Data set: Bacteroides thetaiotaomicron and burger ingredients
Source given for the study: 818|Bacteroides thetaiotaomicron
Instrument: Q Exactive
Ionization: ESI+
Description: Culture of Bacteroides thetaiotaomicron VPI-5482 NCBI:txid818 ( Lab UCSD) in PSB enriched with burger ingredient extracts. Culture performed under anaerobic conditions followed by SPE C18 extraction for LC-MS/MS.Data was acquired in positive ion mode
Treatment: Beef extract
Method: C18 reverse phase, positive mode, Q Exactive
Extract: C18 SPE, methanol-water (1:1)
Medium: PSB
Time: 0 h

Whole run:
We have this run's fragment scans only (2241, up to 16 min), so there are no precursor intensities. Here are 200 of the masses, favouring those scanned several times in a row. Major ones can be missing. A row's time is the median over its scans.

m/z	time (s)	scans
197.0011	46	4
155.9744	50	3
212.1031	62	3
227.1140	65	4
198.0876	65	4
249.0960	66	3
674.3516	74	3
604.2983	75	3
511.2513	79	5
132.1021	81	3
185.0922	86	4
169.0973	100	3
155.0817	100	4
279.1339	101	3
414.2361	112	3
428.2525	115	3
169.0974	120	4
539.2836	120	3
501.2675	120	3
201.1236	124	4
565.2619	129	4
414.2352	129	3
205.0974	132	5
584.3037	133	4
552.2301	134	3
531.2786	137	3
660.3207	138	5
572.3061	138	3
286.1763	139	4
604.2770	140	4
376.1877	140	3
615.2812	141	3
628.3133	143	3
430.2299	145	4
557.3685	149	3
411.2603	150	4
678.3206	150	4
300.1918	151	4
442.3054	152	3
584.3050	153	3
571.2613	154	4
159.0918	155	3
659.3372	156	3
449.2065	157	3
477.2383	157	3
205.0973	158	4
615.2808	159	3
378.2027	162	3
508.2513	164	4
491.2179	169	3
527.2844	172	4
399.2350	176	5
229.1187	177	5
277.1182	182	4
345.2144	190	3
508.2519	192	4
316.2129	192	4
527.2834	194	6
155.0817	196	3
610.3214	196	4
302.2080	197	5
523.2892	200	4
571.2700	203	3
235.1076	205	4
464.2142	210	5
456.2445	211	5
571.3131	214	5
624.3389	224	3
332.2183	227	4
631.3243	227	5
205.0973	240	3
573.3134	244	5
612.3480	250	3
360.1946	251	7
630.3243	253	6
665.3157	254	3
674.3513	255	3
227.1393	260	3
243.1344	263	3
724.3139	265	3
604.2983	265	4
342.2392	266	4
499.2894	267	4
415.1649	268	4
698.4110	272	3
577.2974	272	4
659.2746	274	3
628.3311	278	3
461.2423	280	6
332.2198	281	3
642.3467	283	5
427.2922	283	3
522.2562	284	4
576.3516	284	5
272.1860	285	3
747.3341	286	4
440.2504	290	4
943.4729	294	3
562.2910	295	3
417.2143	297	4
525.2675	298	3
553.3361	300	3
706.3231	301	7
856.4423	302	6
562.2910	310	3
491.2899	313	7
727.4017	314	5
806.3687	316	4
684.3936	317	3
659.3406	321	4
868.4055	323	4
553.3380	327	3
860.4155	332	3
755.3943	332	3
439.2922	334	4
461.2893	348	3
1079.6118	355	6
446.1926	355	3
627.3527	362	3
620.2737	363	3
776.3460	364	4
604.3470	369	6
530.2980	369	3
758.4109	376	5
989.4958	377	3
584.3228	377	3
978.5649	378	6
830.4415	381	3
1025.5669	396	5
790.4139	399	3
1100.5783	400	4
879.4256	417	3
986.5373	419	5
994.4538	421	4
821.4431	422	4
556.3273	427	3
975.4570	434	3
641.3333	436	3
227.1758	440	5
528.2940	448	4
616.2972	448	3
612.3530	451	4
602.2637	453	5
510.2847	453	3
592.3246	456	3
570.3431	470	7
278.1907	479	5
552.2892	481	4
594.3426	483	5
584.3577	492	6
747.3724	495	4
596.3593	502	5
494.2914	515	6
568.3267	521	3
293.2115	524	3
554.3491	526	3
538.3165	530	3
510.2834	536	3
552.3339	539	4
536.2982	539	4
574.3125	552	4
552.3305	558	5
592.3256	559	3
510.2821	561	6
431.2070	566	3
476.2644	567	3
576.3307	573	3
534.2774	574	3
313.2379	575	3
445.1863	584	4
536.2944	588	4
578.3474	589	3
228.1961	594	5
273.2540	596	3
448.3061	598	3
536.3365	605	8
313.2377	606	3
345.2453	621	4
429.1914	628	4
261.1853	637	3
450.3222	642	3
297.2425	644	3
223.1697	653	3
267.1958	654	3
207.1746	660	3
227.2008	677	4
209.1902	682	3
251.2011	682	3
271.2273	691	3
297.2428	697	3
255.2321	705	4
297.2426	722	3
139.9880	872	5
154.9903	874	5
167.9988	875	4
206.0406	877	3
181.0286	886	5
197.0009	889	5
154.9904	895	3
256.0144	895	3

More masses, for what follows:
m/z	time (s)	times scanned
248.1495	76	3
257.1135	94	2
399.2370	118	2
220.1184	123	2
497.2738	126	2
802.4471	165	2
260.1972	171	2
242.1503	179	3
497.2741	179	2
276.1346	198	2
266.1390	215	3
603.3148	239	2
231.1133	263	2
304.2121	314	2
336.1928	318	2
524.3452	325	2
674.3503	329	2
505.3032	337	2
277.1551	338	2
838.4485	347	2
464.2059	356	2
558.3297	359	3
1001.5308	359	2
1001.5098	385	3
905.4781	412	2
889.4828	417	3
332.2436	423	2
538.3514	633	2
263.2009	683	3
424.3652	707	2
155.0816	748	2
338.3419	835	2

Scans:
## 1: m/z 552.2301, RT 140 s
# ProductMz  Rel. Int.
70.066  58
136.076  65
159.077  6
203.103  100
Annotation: Tentatively CC(NC(=O)C(N)CC(=O)O)C(=O)NC(Cc1ccc(O)cc1)C(=O)N1CCCC1C(=O)NC(CO)C(=O)O or a related isomer (C24H33N5O10, [M+H]+). Class: Polypeptides.
Peak formulas, by exact mass: m/z 70.066 C4H8N+ | m/z 136.076 C8H10NO+ | m/z 159.077 C6H11N2O3+ | m/z 203.103 C8H15N2O4+
Ranked candidates for C24H33N5O10 [M+H]+: CC(NC(=O)C(N)CC(=O)O)C(=O)NC(Cc1ccc(O)cc1)C(=O)N1CCCC1C(=O)NC(CO)C(=O)O (24%) | NCC(=O)NC(CCC(=O)O)C(=O)NC(Cc1ccc(O)cc1)C(=O)N1CCCC1C(=O)NC(CO)C(=O)O (in silico) (3%) | something else (73%)

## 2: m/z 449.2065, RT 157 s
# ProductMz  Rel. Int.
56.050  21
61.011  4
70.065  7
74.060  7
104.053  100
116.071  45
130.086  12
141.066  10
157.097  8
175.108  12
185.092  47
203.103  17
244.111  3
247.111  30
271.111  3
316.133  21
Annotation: Tentatively CSCCC(NC(=O)C(NC(=O)C(N)C(C)O)C(C)O)C(=O)N1CCCC1C(=O)O or a related isomer (C18H32N4O7S, [M+H]+). Class: Carboxylic acids and derivatives.
Peak formulas, by exact mass: m/z 56.050 C3H6N+ | m/z 70.065 C4H8N+ | m/z 74.060 C3H8NO+ | m/z 104.053 C4H10NS+ | m/z 116.071 C5H10NO2+ | m/z 130.086 C6H12NO2+ | m/z 141.066 C6H9N2O2+ | m/z 157.097 C7H13N2O2+ | m/z 175.108 C7H15N2O3+ | m/z 185.092 C8H13N2O3+ | m/z 203.103 C8H15N2O4+ | m/z 247.111 C10H19N2O3S+ | m/z 316.133 C13H22N3O4S+

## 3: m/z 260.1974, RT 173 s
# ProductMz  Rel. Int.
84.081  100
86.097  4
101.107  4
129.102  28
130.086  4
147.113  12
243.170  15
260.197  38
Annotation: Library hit: H-Lys-Leu-OH; C12H25N3O3; [M+H]+; CC(C)CC(NC(=O)C(N)CCCCN)C(=O)O. Isomers are not excluded. Belongs to Organic acids and derivatives / Carboxylic acids and derivatives.
Peak formulas, by exact mass: m/z 84.081 C5H10N+ | m/z 86.097 C5H12N+ | m/z 101.107 C5H13N2+ | m/z 129.102 C6H13N2O+ | m/z 130.086 C6H12NO2+ | m/z 147.113 C6H15N2O2+ | m/z 243.170 C12H23N2O3+ | m/z 260.197 precursor

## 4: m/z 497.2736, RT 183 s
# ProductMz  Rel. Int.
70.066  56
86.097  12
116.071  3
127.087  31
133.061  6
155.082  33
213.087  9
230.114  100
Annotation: Tentatively CCC(C)C(NC(=O)C1CCCN1C(=O)CN)C(=O)N1CCCC1C(=O)NC(CC(N)=O)C(=O)O or a related isomer (C22H36N6O7, [M+H]+). Class: Polypeptides.
Peak formulas, by exact mass: m/z 70.066 C4H8N+ | m/z 86.097 C5H12N+ | m/z 127.087 C6H11N2O+ | m/z 133.061 C4H9N2O3+ | m/z 155.082 C7H11N2O2+ | m/z 213.087 C9H13N2O4+ | m/z 230.114 C9H16N3O4+
Ranked candidates for C22H36N6O7 [M+H]+: CCC(C)C(NC(=O)C1CCCN1C(=O)CN)C(=O)N1CCCC1C(=O)NC(CC(N)=O)C(=O)O (20%) | CC(C)CC(NC(=O)C1CCCN1C(=O)CN)C(=O)N1CCCC1C(=O)NC(CC(N)=O)C(=O)O (in silico) (6%) | something else (74%)

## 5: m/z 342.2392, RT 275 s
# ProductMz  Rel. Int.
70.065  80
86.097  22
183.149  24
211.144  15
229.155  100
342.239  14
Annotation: Neutral formula C17H31N3O4 ([M+H]+); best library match diprotin A, SMILES CCC(C)C(N)C(=O)N1CCCC1C(=O)NC(C(=O)O)C(C)CC. Regioisomers cannot be ruled out by MS2. Belongs to Organic acids and derivatives / Carboxylic acids and derivatives.
Peak formulas, by exact mass: m/z 70.065 C4H8N+ | m/z 86.097 C5H12N+ | m/z 183.149 C10H19N2O+ | m/z 211.144 C11H19N2O2+ | m/z 229.155 C11H21N2O3+ | m/z 342.239 precursor

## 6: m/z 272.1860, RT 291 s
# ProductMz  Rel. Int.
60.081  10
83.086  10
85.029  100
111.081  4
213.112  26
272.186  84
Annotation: CAR 7:1, C14H25NO4, [M+H]+; acylcarnitine by its class-specific fragments.
Peak formulas, by exact mass: m/z 60.081 C3H10N+ | m/z 83.086 C6H11+ | m/z 85.029 C4H5O2+ | m/z 213.112 C11H17O4+ | m/z 272.186 precursor

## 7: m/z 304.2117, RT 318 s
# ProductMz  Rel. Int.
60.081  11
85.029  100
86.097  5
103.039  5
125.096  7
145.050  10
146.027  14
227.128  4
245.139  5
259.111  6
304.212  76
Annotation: acylcarnitine; CAR 8:0;O; C15H29NO5; [M+H]+.
Peak formulas, by exact mass: m/z 60.081 C3H10N+ | m/z 85.029 C4H5O2+ | m/z 86.097 C5H12N+ | m/z 103.039 C4H7O3+ | m/z 125.096 C8H13O+ | m/z 145.050 C6H9O4+ | m/z 227.128 C12H19O4+ | m/z 245.139 C12H21O5+ | m/z 304.212 precursor

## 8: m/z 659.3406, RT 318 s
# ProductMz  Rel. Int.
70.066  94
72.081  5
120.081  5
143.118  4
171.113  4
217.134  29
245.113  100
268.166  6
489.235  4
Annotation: [M+H]+ of C32H46N6O9; probably CC(NC(=O)C(N)C(C)C)C(=O)N1CCCC1C(=O)NC(Cc1ccccc1)C(=O)N1CCCC1C(=O)NC(CCC(=O)O)C(=O)O or a near isomer. Class: Carboxylic acids and derivatives.
Peak formulas, by exact mass: m/z 70.066 C4H8N+ | m/z 72.081 C4H10N+ | m/z 120.081 C8H10N+ | m/z 217.134 C13H17N2O+ | m/z 245.113 C10H17N2O5+ | m/z 268.166 C13H22N3O3+ | m/z 489.235 C24H33N4O7+

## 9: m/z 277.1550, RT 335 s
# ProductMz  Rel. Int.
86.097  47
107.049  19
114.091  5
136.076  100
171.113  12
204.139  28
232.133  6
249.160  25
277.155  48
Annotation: Level 2: Cyclo(Tyr-Leu) | C15H20N2O3 | [M+H]+ | C(c1ccc(O)cc1)C1NC(=O)C(CC(C)C)NC1=O A positional isomer or stereoisomer could give the same spectrum. (Organic acids and derivatives / Carboxylic acids and derivatives).
Peak formulas, by exact mass: m/z 86.097 C5H12N+ | m/z 107.049 C7H7O+ | m/z 114.091 C6H12NO+ | m/z 136.076 C8H10NO+ | m/z 171.113 C8H15N2O2+ | m/z 204.139 C13H18NO+ | m/z 232.133 C14H18NO2+ | m/z 249.160 C14H21N2O2+ | m/z 277.155 precursor

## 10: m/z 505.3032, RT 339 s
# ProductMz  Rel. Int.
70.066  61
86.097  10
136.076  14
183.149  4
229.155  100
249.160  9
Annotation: Tentatively CCC(C)C(NC(=O)C1CCCN1C(=O)C(NC(=O)C(N)Cc1ccc(O)cc1)C(C)CC)C(=O)O or a related isomer (C26H40N4O6, [M+H]+).
Peak formulas, by exact mass: m/z 70.066 C4H8N+ | m/z 86.097 C5H12N+ | m/z 136.076 C8H10NO+ | m/z 229.155 C11H21N2O3+ | m/z 249.160 C14H21N2O2+

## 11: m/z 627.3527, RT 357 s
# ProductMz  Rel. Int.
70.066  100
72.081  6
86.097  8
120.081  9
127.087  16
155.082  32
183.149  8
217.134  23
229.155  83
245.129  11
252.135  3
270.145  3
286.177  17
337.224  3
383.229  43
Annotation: [M+H]+ of C32H46N6O7; probably Isoleucine, L-prolyl-phenylalanyl-prolylglycyl-prolyl-, CCC(C)C(NC(=O)C1CCCN1C(=O)CNC(=O)C1CCCN1C(=O)C(Cc1ccccc1)NC(=O)C1CCCN1)C(=O)O or a near isomer. Class: Polypeptides.
Peak formulas, by exact mass: m/z 70.066 C4H8N+ | m/z 72.081 C4H10N+ | m/z 86.097 C5H12N+ | m/z 120.081 C8H10N+ | m/z 127.087 C6H11N2O+ | m/z 155.082 C7H11N2O2+ | m/z 183.149 C10H19N2O+ | m/z 217.134 C13H17N2O+ | m/z 229.155 C11H21N2O3+ | m/z 245.129 C14H17N2O2+ | m/z 286.177 C13H24N3O4+ | m/z 383.229 C18H31N4O5+

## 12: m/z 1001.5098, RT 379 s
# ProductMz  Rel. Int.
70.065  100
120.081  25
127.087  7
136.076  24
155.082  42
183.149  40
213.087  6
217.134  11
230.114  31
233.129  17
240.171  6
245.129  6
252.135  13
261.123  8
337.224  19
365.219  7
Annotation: Tentatively CCC(C)C(NC(=O)C1CCCN1C(=O)CNC(=O)C1CCCN1C(=O)C(Cc1ccccc1)NC(=O)C1CCCN1C(=O)C(N)Cc1ccc(O)cc1)C(=O)N1CCCC1C(=O)NC(CC(N)=O)C(=O)O or a related isomer (C50H68N10O12, [M+H]+).
Peak formulas, by exact mass: m/z 70.065 C4H8N+ | m/z 120.081 C8H10N+ | m/z 127.087 C6H11N2O+ | m/z 136.076 C8H10NO+ | m/z 155.082 C7H11N2O2+ | m/z 183.149 C10H19N2O+ | m/z 213.087 C9H13N2O4+ | m/z 217.134 C13H17N2O+ | m/z 230.114 C9H16N3O4+ | m/z 233.129 C13H17N2O2+ | m/z 240.171 C12H22N3O2+ | m/z 245.129 C14H17N2O2+ | m/z 252.135 C12H18N3O3+ | m/z 261.123 C14H17N2O3+
Ranked candidates for C50H68N10O12 [M+H]+: CCC(C)C(NC(=O)C1CCCN1C(=O)CNC(=O)C1CCCN1C(=O)C(Cc1ccccc1)NC(=O)C1CCCN1C(=O)C(N)Cc1ccc(O)cc1)C(=O)N1CCCC1C(=O)NC(CC(N)=O)C(=O)O (41%) | something else (59%)

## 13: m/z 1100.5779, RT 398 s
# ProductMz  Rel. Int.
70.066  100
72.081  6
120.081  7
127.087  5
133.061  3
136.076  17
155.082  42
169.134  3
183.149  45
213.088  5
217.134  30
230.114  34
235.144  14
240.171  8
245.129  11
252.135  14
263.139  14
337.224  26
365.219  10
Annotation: Tentatively CCC(C)C(NC(=O)C1CCCN1C(=O)CNC(=O)C1CCCN1C(=O)C(Cc1ccccc1)NC(=O)C1CCCN1C(=O)C(Cc1ccc(O)cc1)NC(=O)C(N)C(C)C)C(=O)N1CCCC1C(=O)NC(CC(N)=O)C(=O)O or a related isomer (C55H77N11O13, [M+H]+). Class: Carboxylic acids and derivatives.
Peak formulas, by exact mass: m/z 70.066 C4H8N+ | m/z 72.081 C4H10N+ | m/z 120.081 C8H10N+ | m/z 127.087 C6H11N2O+ | m/z 136.076 C8H10NO+ | m/z 155.082 C7H11N2O2+ | m/z 183.149 C10H19N2O+ | m/z 217.134 C13H17N2O+ | m/z 230.114 C9H16N3O4+ | m/z 235.144 C13H19N2O2+ | m/z 240.171 C12H22N3O2+ | m/z 245.129 C14H17N2O2+ | m/z 252.135 C12H18N3O3+ | m/z 263.139 C14H19N2O3+ | m/z 337.224 C17H29N4O3+

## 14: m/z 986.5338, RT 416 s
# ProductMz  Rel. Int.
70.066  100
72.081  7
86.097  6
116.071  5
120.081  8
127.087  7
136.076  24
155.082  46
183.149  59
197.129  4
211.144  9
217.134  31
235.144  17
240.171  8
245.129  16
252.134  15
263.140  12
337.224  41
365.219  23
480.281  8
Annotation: Tentatively CCC(C)C(NC(=O)C1CCCN1C(=O)CNC(=O)C1CCCN1C(=O)C(Cc1ccccc1)NC(=O)C1CCCN1C(=O)C(Cc1ccc(O)cc1)NC(=O)C(N)C(C)C)C(=O)N1CCCC1C(=O)O or a related isomer (C51H71N9O11, [M+H]+).
Peak formulas, by exact mass: m/z 70.066 C4H8N+ | m/z 72.081 C4H10N+ | m/z 86.097 C5H12N+ | m/z 116.071 C5H10NO2+ | m/z 120.081 C8H10N+ | m/z 127.087 C6H11N2O+ | m/z 136.076 C8H10NO+ | m/z 155.082 C7H11N2O2+ | m/z 183.149 C10H19N2O+ | m/z 211.144 C11H19N2O2+ | m/z 217.134 C13H17N2O+ | m/z 235.144 C13H19N2O2+ | m/z 240.171 C12H22N3O2+ | m/z 245.129 C14H17N2O2+ | m/z 252.134 C12H18N3O3+ | m/z 263.140 C14H19N2O3+
Ranked candidates for C51H71N9O11 [M+H]+: CCC(C)C(NC(=O)C1CCCN1C(=O)CNC(=O)C1CCCN1C(=O)C(Cc1ccccc1)NC(=O)C1CCCN1C(=O)C(Cc1ccc(O)cc1)NC(=O)C(N)C(C)C)C(=O)N1CCCC1C(=O)O (35%) | something else (65%)

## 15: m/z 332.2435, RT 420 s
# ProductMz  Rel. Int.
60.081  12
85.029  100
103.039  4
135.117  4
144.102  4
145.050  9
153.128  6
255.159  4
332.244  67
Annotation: Lipid: CAR 10:0;O (C17H33NO5, [M+H]+).
Peak formulas, by exact mass: m/z 60.081 C3H10N+ | m/z 85.029 C4H5O2+ | m/z 103.039 C4H7O3+ | m/z 135.117 C10H15+ | m/z 145.050 C6H9O4+ | m/z 153.128 C10H17O+ | m/z 255.159 C14H23O4+ | m/z 332.244 precursor

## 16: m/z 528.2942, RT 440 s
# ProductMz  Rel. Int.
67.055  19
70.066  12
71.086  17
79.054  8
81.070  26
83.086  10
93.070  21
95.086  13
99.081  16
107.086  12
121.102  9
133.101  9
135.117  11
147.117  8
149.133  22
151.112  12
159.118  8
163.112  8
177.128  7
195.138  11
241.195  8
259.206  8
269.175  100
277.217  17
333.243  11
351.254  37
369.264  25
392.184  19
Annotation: A weak lead: LPE 18:1;O3, C23H46NO10P, [M+H]+.
Peak formulas, by exact mass: m/z 67.055 C5H7+ | m/z 70.066 C4H8N+ | m/z 71.086 C5H11+ | m/z 79.054 C6H7+ | m/z 81.070 C6H9+ | m/z 83.086 C6H11+ | m/z 93.070 C7H9+ | m/z 95.086 C7H11+ | m/z 99.081 C6H11O+ | m/z 107.086 C8H11+ | m/z 121.102 C9H13+ | m/z 133.101 C10H13+ | m/z 135.117 C10H15+ | m/z 147.117 C11H15+ | m/z 149.133 C11H17+ | m/z 151.112 C10H15O+ | m/z 159.118 C12H15+ | m/z 163.112 C11H15O+ | m/z 177.128 C12H17O+ | m/z 195.138 C12H19O2+ | m/z 241.195 C18H25+ | m/z 259.206 C18H27O+ | m/z 269.175 C15H25O4+ | m/z 277.217 C18H29O2+ | m/z 333.243 C21H33O3+ | m/z 351.254 C21H35O4+ | m/z 369.264 C21H37O5+

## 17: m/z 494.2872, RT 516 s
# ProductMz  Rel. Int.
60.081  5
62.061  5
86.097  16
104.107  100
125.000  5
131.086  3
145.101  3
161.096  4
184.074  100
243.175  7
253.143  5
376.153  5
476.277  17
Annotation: A weak lead: LPC 15:2;O, C23H44NO8P, [M+H]+.
Peak formulas, by exact mass: m/z 60.081 C3H10N+ | m/z 62.061 C2H8NO+ | m/z 86.097 C5H12N+ | m/z 104.107 C5H14NO+ | m/z 125.000 C2H6O4P+ | m/z 184.074 C5H15NO4P+ | m/z 243.175 C17H23O+ | m/z 253.143 C14H21O4+ | m/z 476.277 C23H43NO7P+

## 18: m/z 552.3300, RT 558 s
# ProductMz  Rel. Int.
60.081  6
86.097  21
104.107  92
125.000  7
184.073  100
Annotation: A weak lead: LPC 18:2;O2, C26H50NO9P, [M+H]+.
Peak formulas, by exact mass: m/z 60.081 C3H10N+ | m/z 86.097 C5H12N+ | m/z 104.107 C5H14NO+ | m/z 125.000 C2H6O4P+ | m/z 184.073 C5H15NO4P+

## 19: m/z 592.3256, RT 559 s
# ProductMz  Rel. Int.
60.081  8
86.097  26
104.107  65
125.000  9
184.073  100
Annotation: Tentatively 2-(prostaglandin H2)-glycero-3-phosphocholine, CCCCCC(O)C=CC1C2CC(OO2)C1CC=CCCCC(=O)OC(CO)COP(=O)([O-])OCC[N+](C)(C)C or a related isomer (C28H50NO10P, [M+H]+). Class: Fatty Acyls.
Peak formulas, by exact mass: m/z 60.081 C3H10N+ | m/z 86.097 C5H12N+ | m/z 104.107 C5H14NO+ | m/z 125.000 C2H6O4P+ | m/z 184.073 C5H15NO4P+
Ranked candidates for C28H50NO10P [M+H]+: 2-(prostaglandin H2)-glycero-3-phosphocholine, CCCCCC(O)C=CC1C2CC(OO2)C1CC=CCCCC(=O)OC(CO)COP(=O)([O-])OCC[N+](C)(C)C (16%) | 2-(prostaglandin E2)-glycero-3-phosphocholine, CCCCCC(O)C=CC1C(O)CC(=O)C1CC=CCCCC(=O)OC(CO)COP(=O)([O-])OCC[N+](C)(C)C (12%) | something else (72%)

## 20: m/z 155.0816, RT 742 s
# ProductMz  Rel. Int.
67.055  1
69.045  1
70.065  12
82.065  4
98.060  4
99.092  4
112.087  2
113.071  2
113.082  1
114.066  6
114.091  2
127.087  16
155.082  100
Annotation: [M+H]+ of C7H10N2O2; probably Cyclo-prolylglycine, O=C1NCC(=O)N2CCCC12 or a near isomer. Class: Carboxylic acids and derivatives.
Peak formulas, by exact mass: m/z 67.055 C5H7+ | m/z 69.045 C3H5N2+ | m/z 70.065 C4H8N+ | m/z 82.065 C5H8N+ | m/z 98.060 C5H8NO+ | m/z 99.092 C5H11N2+ | m/z 113.071 C5H9N2O+ | m/z 127.087 C6H11N2O+ | m/z 155.082 precursor
Ranked candidates for C7H10N2O2 [M+H]+: Cyclo-prolylglycine, O=C1NCC(=O)N2CCCC12 (45%) | something else (55%)

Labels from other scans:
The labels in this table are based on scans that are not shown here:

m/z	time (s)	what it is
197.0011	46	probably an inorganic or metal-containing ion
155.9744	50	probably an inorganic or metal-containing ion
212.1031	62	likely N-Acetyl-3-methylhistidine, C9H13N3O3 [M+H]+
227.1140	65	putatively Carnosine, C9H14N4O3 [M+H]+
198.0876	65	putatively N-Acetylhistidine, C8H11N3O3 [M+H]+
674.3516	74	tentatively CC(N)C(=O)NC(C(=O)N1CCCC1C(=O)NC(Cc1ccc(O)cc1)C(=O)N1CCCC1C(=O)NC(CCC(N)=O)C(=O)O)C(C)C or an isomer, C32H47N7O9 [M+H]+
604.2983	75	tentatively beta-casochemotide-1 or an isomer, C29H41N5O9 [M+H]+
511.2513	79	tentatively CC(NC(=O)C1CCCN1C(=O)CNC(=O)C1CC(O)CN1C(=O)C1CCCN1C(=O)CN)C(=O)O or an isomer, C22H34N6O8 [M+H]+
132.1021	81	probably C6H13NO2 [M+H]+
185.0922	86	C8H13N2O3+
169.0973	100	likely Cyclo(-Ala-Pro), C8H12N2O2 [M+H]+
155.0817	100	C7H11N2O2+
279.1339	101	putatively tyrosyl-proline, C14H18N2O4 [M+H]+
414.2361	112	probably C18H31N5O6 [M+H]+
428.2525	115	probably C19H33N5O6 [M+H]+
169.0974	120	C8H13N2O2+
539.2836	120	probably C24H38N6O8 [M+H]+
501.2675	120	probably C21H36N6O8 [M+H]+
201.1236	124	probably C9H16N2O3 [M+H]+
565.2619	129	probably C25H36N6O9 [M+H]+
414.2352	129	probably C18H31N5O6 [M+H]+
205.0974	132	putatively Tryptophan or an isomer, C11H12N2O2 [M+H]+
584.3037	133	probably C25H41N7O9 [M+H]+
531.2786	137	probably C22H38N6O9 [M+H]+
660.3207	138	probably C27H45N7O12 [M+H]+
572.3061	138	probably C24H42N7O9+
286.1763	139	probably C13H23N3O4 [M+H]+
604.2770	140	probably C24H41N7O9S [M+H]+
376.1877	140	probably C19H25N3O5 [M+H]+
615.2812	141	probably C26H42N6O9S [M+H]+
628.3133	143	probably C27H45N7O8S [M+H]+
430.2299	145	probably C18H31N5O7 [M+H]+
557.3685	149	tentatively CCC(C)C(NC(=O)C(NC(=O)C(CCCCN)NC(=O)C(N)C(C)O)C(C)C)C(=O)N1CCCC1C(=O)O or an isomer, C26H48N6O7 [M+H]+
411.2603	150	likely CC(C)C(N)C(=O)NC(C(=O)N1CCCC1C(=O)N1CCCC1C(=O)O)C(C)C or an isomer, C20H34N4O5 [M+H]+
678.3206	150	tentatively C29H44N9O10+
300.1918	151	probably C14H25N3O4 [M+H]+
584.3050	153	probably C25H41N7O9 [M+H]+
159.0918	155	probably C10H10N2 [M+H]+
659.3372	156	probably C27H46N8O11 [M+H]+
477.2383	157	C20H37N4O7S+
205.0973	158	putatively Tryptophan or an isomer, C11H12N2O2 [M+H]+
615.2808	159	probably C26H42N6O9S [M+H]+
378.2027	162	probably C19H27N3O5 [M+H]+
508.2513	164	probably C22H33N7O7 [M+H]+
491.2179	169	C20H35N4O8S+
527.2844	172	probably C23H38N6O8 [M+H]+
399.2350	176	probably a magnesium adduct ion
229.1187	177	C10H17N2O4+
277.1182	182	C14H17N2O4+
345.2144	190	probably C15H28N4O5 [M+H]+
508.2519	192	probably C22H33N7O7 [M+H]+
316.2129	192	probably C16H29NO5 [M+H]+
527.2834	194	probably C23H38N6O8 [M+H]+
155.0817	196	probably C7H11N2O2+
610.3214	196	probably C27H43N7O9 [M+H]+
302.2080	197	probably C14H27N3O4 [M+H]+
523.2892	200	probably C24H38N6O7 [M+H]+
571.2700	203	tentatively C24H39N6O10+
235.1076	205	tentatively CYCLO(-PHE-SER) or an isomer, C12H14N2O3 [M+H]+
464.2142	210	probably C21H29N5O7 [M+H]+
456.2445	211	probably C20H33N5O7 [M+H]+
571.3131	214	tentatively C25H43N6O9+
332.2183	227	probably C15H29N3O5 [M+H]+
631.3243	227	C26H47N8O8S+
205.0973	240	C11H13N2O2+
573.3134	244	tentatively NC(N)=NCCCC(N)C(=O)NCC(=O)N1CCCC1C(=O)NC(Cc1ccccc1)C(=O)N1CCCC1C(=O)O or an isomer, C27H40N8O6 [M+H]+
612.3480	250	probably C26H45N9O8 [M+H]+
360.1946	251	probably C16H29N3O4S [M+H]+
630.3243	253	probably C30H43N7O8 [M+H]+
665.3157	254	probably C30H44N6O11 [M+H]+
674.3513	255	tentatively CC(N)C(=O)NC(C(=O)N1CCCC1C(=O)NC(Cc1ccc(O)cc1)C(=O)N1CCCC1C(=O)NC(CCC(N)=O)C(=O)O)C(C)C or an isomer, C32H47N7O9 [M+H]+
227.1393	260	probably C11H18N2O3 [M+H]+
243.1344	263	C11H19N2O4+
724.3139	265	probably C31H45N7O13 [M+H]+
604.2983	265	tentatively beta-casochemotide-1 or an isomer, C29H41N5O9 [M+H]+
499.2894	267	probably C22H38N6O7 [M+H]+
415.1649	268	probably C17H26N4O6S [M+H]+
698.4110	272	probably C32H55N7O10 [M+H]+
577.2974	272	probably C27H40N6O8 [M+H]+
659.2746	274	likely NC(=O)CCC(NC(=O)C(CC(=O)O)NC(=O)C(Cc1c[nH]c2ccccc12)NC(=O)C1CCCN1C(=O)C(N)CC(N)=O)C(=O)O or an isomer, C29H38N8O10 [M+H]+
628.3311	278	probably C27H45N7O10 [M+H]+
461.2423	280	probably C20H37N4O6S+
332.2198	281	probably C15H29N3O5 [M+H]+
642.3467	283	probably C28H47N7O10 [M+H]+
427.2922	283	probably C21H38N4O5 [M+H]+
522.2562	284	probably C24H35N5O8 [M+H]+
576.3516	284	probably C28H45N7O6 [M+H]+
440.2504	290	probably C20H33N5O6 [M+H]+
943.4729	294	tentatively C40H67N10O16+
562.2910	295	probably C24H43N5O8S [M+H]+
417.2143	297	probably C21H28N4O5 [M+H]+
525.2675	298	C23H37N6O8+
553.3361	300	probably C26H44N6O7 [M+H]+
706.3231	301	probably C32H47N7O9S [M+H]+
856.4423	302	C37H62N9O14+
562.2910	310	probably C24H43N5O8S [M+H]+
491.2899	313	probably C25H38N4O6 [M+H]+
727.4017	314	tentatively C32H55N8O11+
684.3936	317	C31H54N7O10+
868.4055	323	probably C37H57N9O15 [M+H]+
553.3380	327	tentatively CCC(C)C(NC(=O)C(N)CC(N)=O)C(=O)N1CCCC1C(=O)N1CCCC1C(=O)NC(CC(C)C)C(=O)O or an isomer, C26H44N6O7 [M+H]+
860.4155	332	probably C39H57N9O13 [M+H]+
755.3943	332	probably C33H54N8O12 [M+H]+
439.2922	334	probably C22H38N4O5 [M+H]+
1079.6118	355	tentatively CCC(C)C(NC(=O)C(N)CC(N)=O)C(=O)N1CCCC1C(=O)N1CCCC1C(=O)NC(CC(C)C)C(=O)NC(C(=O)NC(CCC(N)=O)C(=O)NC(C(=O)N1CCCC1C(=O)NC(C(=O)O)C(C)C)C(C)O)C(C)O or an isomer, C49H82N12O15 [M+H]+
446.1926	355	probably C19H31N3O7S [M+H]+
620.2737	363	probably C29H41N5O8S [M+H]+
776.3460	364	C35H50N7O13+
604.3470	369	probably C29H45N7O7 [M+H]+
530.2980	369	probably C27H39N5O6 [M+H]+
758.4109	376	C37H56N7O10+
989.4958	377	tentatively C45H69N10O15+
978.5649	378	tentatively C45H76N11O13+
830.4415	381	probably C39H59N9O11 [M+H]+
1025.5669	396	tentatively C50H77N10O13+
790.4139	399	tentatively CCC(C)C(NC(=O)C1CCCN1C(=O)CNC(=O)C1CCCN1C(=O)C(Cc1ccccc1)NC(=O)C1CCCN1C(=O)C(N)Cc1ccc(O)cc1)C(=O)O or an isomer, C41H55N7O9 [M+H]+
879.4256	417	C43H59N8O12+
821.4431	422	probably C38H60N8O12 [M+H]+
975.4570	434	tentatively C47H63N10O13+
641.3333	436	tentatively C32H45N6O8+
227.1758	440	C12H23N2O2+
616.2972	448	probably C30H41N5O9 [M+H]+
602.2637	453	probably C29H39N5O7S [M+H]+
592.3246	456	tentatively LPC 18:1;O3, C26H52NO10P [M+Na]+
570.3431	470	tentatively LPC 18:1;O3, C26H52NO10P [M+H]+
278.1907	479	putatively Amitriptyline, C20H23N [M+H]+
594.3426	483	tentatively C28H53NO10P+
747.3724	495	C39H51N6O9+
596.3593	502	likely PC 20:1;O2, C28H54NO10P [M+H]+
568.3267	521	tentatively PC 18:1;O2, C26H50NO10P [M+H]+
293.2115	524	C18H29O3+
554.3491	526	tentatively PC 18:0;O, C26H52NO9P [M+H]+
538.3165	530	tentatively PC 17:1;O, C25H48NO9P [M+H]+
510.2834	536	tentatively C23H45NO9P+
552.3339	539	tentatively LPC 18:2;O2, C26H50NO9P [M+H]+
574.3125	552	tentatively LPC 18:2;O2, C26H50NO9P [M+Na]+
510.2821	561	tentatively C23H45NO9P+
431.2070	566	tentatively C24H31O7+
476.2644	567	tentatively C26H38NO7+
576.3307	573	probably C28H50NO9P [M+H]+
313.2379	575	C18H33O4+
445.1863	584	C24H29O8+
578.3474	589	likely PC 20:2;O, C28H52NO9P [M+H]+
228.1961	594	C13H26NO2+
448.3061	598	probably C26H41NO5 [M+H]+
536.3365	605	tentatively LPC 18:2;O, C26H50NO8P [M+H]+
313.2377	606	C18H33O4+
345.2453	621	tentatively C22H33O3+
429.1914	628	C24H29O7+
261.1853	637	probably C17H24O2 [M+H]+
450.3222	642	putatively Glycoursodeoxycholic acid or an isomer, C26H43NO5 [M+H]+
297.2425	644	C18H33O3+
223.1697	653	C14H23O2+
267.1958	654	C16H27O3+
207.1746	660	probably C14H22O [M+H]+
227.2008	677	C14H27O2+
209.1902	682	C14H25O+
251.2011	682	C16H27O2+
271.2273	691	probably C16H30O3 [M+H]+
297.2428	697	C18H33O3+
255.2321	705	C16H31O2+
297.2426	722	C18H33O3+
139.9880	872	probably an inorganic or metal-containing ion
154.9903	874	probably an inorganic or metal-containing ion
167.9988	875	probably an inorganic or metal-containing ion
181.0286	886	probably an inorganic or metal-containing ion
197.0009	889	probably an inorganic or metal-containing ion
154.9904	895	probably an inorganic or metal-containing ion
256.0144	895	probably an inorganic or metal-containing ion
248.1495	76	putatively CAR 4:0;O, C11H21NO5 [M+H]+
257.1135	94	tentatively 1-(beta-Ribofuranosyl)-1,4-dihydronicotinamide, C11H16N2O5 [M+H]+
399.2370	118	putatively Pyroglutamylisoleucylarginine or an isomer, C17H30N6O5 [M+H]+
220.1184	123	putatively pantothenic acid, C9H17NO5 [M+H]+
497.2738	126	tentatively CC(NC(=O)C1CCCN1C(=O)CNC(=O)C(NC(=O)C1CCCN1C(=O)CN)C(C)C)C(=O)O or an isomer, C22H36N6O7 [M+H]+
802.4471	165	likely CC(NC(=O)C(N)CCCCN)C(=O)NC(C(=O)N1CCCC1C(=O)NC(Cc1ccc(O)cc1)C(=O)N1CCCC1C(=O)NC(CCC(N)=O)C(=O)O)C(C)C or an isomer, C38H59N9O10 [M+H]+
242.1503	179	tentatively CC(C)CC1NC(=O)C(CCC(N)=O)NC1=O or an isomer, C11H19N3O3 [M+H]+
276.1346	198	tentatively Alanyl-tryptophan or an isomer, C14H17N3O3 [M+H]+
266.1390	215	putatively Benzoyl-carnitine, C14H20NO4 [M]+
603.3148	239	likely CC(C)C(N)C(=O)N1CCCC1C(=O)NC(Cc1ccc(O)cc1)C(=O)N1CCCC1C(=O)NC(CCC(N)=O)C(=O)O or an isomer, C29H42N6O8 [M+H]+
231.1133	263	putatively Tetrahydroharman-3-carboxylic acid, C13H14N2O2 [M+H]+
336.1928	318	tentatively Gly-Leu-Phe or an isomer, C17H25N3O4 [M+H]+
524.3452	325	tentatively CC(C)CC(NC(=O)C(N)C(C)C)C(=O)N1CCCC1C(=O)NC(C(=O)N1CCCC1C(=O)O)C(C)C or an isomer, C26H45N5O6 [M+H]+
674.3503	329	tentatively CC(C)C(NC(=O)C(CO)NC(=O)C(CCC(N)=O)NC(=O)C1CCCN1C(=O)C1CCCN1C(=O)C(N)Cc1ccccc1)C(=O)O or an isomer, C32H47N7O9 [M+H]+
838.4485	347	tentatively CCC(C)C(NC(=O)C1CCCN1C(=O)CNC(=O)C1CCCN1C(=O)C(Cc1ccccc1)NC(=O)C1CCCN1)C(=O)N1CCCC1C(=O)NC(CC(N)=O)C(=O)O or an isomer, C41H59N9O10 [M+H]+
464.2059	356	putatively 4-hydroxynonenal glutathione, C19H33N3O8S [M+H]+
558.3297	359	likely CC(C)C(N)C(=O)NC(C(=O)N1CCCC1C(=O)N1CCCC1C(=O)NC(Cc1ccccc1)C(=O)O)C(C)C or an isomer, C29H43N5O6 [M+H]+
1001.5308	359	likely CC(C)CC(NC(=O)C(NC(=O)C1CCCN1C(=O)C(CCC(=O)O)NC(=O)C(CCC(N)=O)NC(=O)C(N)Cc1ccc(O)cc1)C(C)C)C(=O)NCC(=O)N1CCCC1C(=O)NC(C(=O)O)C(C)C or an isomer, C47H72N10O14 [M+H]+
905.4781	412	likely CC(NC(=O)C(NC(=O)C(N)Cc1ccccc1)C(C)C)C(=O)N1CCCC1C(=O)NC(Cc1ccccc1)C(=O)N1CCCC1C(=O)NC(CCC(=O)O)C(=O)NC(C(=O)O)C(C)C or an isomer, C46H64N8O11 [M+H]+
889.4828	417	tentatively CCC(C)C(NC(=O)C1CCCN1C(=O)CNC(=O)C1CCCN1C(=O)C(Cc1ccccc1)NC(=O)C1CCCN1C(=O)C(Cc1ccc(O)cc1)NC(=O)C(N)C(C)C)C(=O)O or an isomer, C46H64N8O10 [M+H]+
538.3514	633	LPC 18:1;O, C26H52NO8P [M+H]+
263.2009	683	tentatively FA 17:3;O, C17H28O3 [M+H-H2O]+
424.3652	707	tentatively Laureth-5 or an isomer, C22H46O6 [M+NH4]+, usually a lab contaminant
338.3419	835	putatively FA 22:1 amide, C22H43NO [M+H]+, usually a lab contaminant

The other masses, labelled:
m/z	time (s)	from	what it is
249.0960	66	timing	probably [M+Na]+ of the molecule that gives 227.1140 (putatively Carnosine)
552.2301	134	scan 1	tentatively CC(NC(=O)C(N)CC(=O)O)C(=O)NC(Cc1ccc(O)cc1)C(=O)N1CCCC1C(=O)NC(CO)C(=O)O or an isomer, C24H33N5O10 [M+H]+
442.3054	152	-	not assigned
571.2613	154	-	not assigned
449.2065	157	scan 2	tentatively CSCCC(NC(=O)C(NC(=O)C(N)C(C)O)C(C)O)C(=O)N1CCCC1C(=O)O or an isomer, C18H32N4O7S [M+H]+
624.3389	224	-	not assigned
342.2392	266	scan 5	putatively diprotin A or an isomer, C17H31N3O4 [M+H]+
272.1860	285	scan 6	CAR 7:1, C14H25NO4 [M+H]+
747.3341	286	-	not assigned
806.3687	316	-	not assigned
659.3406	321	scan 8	likely CC(NC(=O)C(N)C(C)C)C(=O)N1CCCC1C(=O)NC(Cc1ccccc1)C(=O)N1CCCC1C(=O)NC(CCC(=O)O)C(=O)O or an isomer, C32H46N6O9 [M+H]+
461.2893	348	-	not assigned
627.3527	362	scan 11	likely Isoleucine, L-prolyl-phenylalanyl-prolylglycyl-prolyl- or an isomer, C32H46N6O7 [M+H]+
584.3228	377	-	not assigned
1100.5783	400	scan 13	tentatively CCC(C)C(NC(=O)C1CCCN1C(=O)CNC(=O)C1CCCN1C(=O)C(Cc1ccccc1)NC(=O)C1CCCN1C(=O)C(Cc1ccc(O)cc1)NC(=O)C(N)C(C)C)C(=O)N1CCCC1C(=O)NC(CC(N)=O)C(=O)O or an isomer, C55H77N11O13 [M+H]+
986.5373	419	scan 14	tentatively CCC(C)C(NC(=O)C1CCCN1C(=O)CNC(=O)C1CCCN1C(=O)C(Cc1ccccc1)NC(=O)C1CCCN1C(=O)C(Cc1ccc(O)cc1)NC(=O)C(N)C(C)C)C(=O)N1CCCC1C(=O)O or an isomer, C51H71N9O11 [M+H]+
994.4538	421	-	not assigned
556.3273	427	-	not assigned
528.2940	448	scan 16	tentatively LPE 18:1;O3, C23H46NO10P [M+H]+
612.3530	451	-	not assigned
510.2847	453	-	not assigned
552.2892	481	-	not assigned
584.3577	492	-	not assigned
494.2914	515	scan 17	tentatively LPC 15:2;O, C23H44NO8P [M+H]+
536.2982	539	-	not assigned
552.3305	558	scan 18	tentatively LPC 18:2;O2, C26H50NO9P [M+H]+
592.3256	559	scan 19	tentatively 2-(prostaglandin H2)-glycero-3-phosphocholine or an isomer, C28H50NO10P [M+H]+
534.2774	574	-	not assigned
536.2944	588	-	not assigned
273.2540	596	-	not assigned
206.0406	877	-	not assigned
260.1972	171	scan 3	putatively H-Lys-Leu-OH or an isomer, C12H25N3O3 [M+H]+
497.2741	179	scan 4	tentatively CCC(C)C(NC(=O)C1CCCN1C(=O)CN)C(=O)N1CCCC1C(=O)NC(CC(N)=O)C(=O)O or an isomer, C22H36N6O7 [M+H]+
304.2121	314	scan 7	CAR 8:0;O, C15H29NO5 [M+H]+
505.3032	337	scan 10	tentatively CCC(C)C(NC(=O)C1CCCN1C(=O)C(NC(=O)C(N)Cc1ccc(O)cc1)C(C)CC)C(=O)O or an isomer, C26H40N4O6 [M+H]+
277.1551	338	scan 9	putatively Cyclo(Tyr-Leu) or an isomer, C15H20N2O3 [M+H]+
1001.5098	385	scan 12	tentatively CCC(C)C(NC(=O)C1CCCN1C(=O)CNC(=O)C1CCCN1C(=O)C(Cc1ccccc1)NC(=O)C1CCCN1C(=O)C(N)Cc1ccc(O)cc1)C(=O)N1CCCC1C(=O)NC(CC(N)=O)C(=O)O or an isomer, C50H68N10O12 [M+H]+
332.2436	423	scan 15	CAR 10:0;O, C17H33NO5 [M+H]+
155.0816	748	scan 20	likely Cyclo-prolylglycine or an isomer, C7H10N2O2 [M+H]+

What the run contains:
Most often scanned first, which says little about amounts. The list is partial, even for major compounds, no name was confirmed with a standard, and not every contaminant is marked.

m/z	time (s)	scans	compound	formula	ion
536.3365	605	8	tentatively LPC 18:2;O	C26H50NO8P	[M+H]+
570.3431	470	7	tentatively LPC 18:1;O3	C26H52NO10P	[M+H]+
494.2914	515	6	tentatively LPC 15:2;O	C23H44NO8P	[M+H]+
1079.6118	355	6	tentatively CCC(C)C(NC(=O)C(N)CC(N)=O)C(=O)N1CCCC1C(=O)N1CCCC1C(=O)NC(CC(C)C)C(=O)NC(C(=O)NC(CCC(N)=O)C(=O)NC(C(=O)N1CCCC1C(=O)NC(C(=O)O)C(C)C)C(C)O)C(C)O or an isomer	C49H82N12O15	[M+H]+
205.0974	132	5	putatively Tryptophan or an isomer	C11H12N2O2	[M+H]+
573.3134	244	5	tentatively NC(N)=NCCCC(N)C(=O)NCC(=O)N1CCCC1C(=O)NC(Cc1ccccc1)C(=O)N1CCCC1C(=O)O or an isomer	C27H40N8O6	[M+H]+
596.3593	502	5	likely PC 20:1;O2	C28H54NO10P	[M+H]+
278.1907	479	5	putatively Amitriptyline	C20H23N	[M+H]+
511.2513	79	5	tentatively CC(NC(=O)C1CCCN1C(=O)CNC(=O)C1CC(O)CN1C(=O)C1CCCN1C(=O)CN)C(=O)O or an isomer	C22H34N6O8	[M+H]+
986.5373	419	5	tentatively CCC(C)C(NC(=O)C1CCCN1C(=O)CNC(=O)C1CCCN1C(=O)C(Cc1ccccc1)NC(=O)C1CCCN1C(=O)C(Cc1ccc(O)cc1)NC(=O)C(N)C(C)C)C(=O)N1CCCC1C(=O)O or an isomer	C51H71N9O11	[M+H]+
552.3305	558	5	tentatively LPC 18:2;O2	C26H50NO9P	[M+H]+
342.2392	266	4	putatively diprotin A or an isomer	C17H31N3O4	[M+H]+
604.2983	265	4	tentatively beta-casochemotide-1 or an isomer	C29H41N5O9	[M+H]+
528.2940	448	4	tentatively LPE 18:1;O3	C23H46NO10P	[M+H]+
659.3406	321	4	likely CC(NC(=O)C(N)C(C)C)C(=O)N1CCCC1C(=O)NC(Cc1ccccc1)C(=O)N1CCCC1C(=O)NC(CCC(=O)O)C(=O)O or an isomer	C32H46N6O9	[M+H]+
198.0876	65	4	putatively N-Acetylhistidine	C8H11N3O3	[M+H]+
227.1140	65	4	putatively Carnosine	C9H14N4O3	[M+H]+
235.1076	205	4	tentatively CYCLO(-PHE-SER) or an isomer	C12H14N2O3	[M+H]+
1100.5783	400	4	tentatively CCC(C)C(NC(=O)C1CCCN1C(=O)CNC(=O)C1CCCN1C(=O)C(Cc1ccccc1)NC(=O)C1CCCN1C(=O)C(Cc1ccc(O)cc1)NC(=O)C(N)C(C)C)C(=O)N1CCCC1C(=O)NC(CC(N)=O)C(=O)O or an isomer	C55H77N11O13	[M+H]+
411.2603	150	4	likely CC(C)C(N)C(=O)NC(C(=O)N1CCCC1C(=O)N1CCCC1C(=O)O)C(C)C or an isomer	C20H34N4O5	[M+H]+
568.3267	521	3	tentatively PC 18:1;O2	C26H50NO10P	[M+H]+
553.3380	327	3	tentatively CCC(C)C(NC(=O)C(N)CC(N)=O)C(=O)N1CCCC1C(=O)N1CCCC1C(=O)NC(CC(C)C)C(=O)O or an isomer	C26H44N6O7	[M+H]+
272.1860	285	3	CAR 7:1	C14H25NO4	[M+H]+
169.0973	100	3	likely Cyclo(-Ala-Pro)	C8H12N2O2	[M+H]+
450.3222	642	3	putatively Glycoursodeoxycholic acid or an isomer	C26H43NO5	[M+H]+
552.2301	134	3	tentatively CC(NC(=O)C(N)CC(=O)O)C(=O)NC(Cc1ccc(O)cc1)C(=O)N1CCCC1C(=O)NC(CO)C(=O)O or an isomer	C24H33N5O10	[M+H]+
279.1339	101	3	putatively tyrosyl-proline	C14H18N2O4	[M+H]+
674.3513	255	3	tentatively CC(N)C(=O)NC(C(=O)N1CCCC1C(=O)NC(Cc1ccc(O)cc1)C(=O)N1CCCC1C(=O)NC(CCC(N)=O)C(=O)O)C(C)C or an isomer	C32H47N7O9	[M+H]+
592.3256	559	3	tentatively 2-(prostaglandin H2)-glycero-3-phosphocholine or an isomer	C28H50NO10P	[M+H]+
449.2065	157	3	tentatively CSCCC(NC(=O)C(NC(=O)C(N)C(C)O)C(C)O)C(=O)N1CCCC1C(=O)O or an isomer	C18H32N4O7S	[M+H]+
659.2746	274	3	likely NC(=O)CCC(NC(=O)C(CC(=O)O)NC(=O)C(Cc1c[nH]c2ccccc12)NC(=O)C1CCCN1C(=O)C(N)CC(N)=O)C(=O)O or an isomer	C29H38N8O10	[M+H]+
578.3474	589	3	likely PC 20:2;O	C28H52NO9P	[M+H]+
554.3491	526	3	tentatively PC 18:0;O	C26H52NO9P	[M+H]+
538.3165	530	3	tentatively PC 17:1;O	C25H48NO9P	[M+H]+
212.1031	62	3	likely N-Acetyl-3-methylhistidine	C9H13N3O3	[M+H]+
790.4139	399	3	tentatively CCC(C)C(NC(=O)C1CCCN1C(=O)CNC(=O)C1CCCN1C(=O)C(Cc1ccccc1)NC(=O)C1CCCN1C(=O)C(N)Cc1ccc(O)cc1)C(=O)O or an isomer	C41H55N7O9	[M+H]+
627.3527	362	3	likely Isoleucine, L-prolyl-phenylalanyl-prolylglycyl-prolyl- or an isomer	C32H46N6O7	[M+H]+
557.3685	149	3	tentatively CCC(C)C(NC(=O)C(NC(=O)C(CCCCN)NC(=O)C(N)C(C)O)C(C)C)C(=O)N1CCCC1C(=O)O or an isomer	C26H48N6O7	[M+H]+
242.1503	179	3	tentatively CC(C)CC1NC(=O)C(CCC(N)=O)NC1=O or an isomer	C11H19N3O3	[M+H]+
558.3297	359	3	likely CC(C)C(N)C(=O)NC(C(=O)N1CCCC1C(=O)N1CCCC1C(=O)NC(Cc1ccccc1)C(=O)O)C(C)C or an isomer	C29H43N5O6	[M+H]+
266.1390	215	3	putatively Benzoyl-carnitine	C14H20NO4	[M]+
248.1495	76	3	putatively CAR 4:0;O	C11H21NO5	[M+H]+
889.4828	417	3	tentatively CCC(C)C(NC(=O)C1CCCN1C(=O)CNC(=O)C1CCCN1C(=O)C(Cc1ccccc1)NC(=O)C1CCCN1C(=O)C(Cc1ccc(O)cc1)NC(=O)C(N)C(C)C)C(=O)O or an isomer	C46H64N8O10	[M+H]+
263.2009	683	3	tentatively FA 17:3;O	C17H28O3	[M+H-H2O]+
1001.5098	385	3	tentatively CCC(C)C(NC(=O)C1CCCN1C(=O)CNC(=O)C1CCCN1C(=O)C(Cc1ccccc1)NC(=O)C1CCCN1C(=O)C(N)Cc1ccc(O)cc1)C(=O)N1CCCC1C(=O)NC(CC(N)=O)C(=O)O or an isomer	C50H68N10O12	[M+H]+
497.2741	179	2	tentatively CCC(C)C(NC(=O)C1CCCN1C(=O)CN)C(=O)N1CCCC1C(=O)NC(CC(N)=O)C(=O)O or an isomer	C22H36N6O7	[M+H]+
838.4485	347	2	tentatively CCC(C)C(NC(=O)C1CCCN1C(=O)CNC(=O)C1CCCN1C(=O)C(Cc1ccccc1)NC(=O)C1CCCN1)C(=O)N1CCCC1C(=O)NC(CC(N)=O)C(=O)O or an isomer	C41H59N9O10	[M+H]+
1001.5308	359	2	likely CC(C)CC(NC(=O)C(NC(=O)C1CCCN1C(=O)C(CCC(=O)O)NC(=O)C(CCC(N)=O)NC(=O)C(N)Cc1ccc(O)cc1)C(C)C)C(=O)NCC(=O)N1CCCC1C(=O)NC(C(=O)O)C(C)C or an isomer	C47H72N10O14	[M+H]+
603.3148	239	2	likely CC(C)C(N)C(=O)N1CCCC1C(=O)NC(Cc1ccc(O)cc1)C(=O)N1CCCC1C(=O)NC(CCC(N)=O)C(=O)O or an isomer	C29H42N6O8	[M+H]+
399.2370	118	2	putatively Pyroglutamylisoleucylarginine or an isomer	C17H30N6O5	[M+H]+
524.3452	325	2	tentatively CC(C)CC(NC(=O)C(N)C(C)C)C(=O)N1CCCC1C(=O)NC(C(=O)N1CCCC1C(=O)O)C(C)C or an isomer	C26H45N5O6	[M+H]+
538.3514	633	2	LPC 18:1;O	C26H52NO8P	[M+H]+
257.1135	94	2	tentatively 1-(beta-Ribofuranosyl)-1,4-dihydronicotinamide	C11H16N2O5	[M+H]+
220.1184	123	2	putatively pantothenic acid	C9H17NO5	[M+H]+
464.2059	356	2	putatively 4-hydroxynonenal glutathione	C19H33N3O8S	[M+H]+
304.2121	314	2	CAR 8:0;O	C15H29NO5	[M+H]+
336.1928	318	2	tentatively Gly-Leu-Phe or an isomer	C17H25N3O4	[M+H]+
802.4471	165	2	likely CC(NC(=O)C(N)CCCCN)C(=O)NC(C(=O)N1CCCC1C(=O)NC(Cc1ccc(O)cc1)C(=O)N1CCCC1C(=O)NC(CCC(N)=O)C(=O)O)C(C)C or an isomer	C38H59N9O10	[M+H]+
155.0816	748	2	likely Cyclo-prolylglycine or an isomer	C7H10N2O2	[M+H]+
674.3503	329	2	tentatively CC(C)C(NC(=O)C(CO)NC(=O)C(CCC(N)=O)NC(=O)C1CCCN1C(=O)C1CCCN1C(=O)C(N)Cc1ccccc1)C(=O)O or an isomer	C32H47N7O9	[M+H]+
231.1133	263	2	putatively Tetrahydroharman-3-carboxylic acid	C13H14N2O2	[M+H]+
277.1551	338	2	putatively Cyclo(Tyr-Leu) or an isomer	C15H20N2O3	[M+H]+
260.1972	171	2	putatively H-Lys-Leu-OH or an isomer	C12H25N3O3	[M+H]+
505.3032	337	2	tentatively CCC(C)C(NC(=O)C1CCCN1C(=O)C(NC(=O)C(N)Cc1ccc(O)cc1)C(C)CC)C(=O)O or an isomer	C26H40N4O6	[M+H]+
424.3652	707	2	tentatively Laureth-5 or an isomer, usually a lab contaminant	C22H46O6	[M+NH4]+
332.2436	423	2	CAR 10:0;O	C17H33NO5	[M+H]+
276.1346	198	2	tentatively Alanyl-tryptophan or an isomer	C14H17N3O3	[M+H]+
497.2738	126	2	tentatively CC(NC(=O)C1CCCN1C(=O)CNC(=O)C(NC(=O)C1CCCN1C(=O)CN)C(C)C)C(=O)O or an isomer	C22H36N6O7	[M+H]+
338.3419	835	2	putatively FA 22:1 amide, usually a lab contaminant	C22H43NO	[M+H]+
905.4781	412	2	likely CC(NC(=O)C(NC(=O)C(N)Cc1ccccc1)C(C)C)C(=O)N1CCCC1C(=O)NC(Cc1ccccc1)C(=O)N1CCCC1C(=O)NC(CCC(=O)O)C(=O)NC(C(=O)O)C(C)C or an isomer	C46H64N8O11	[M+H]+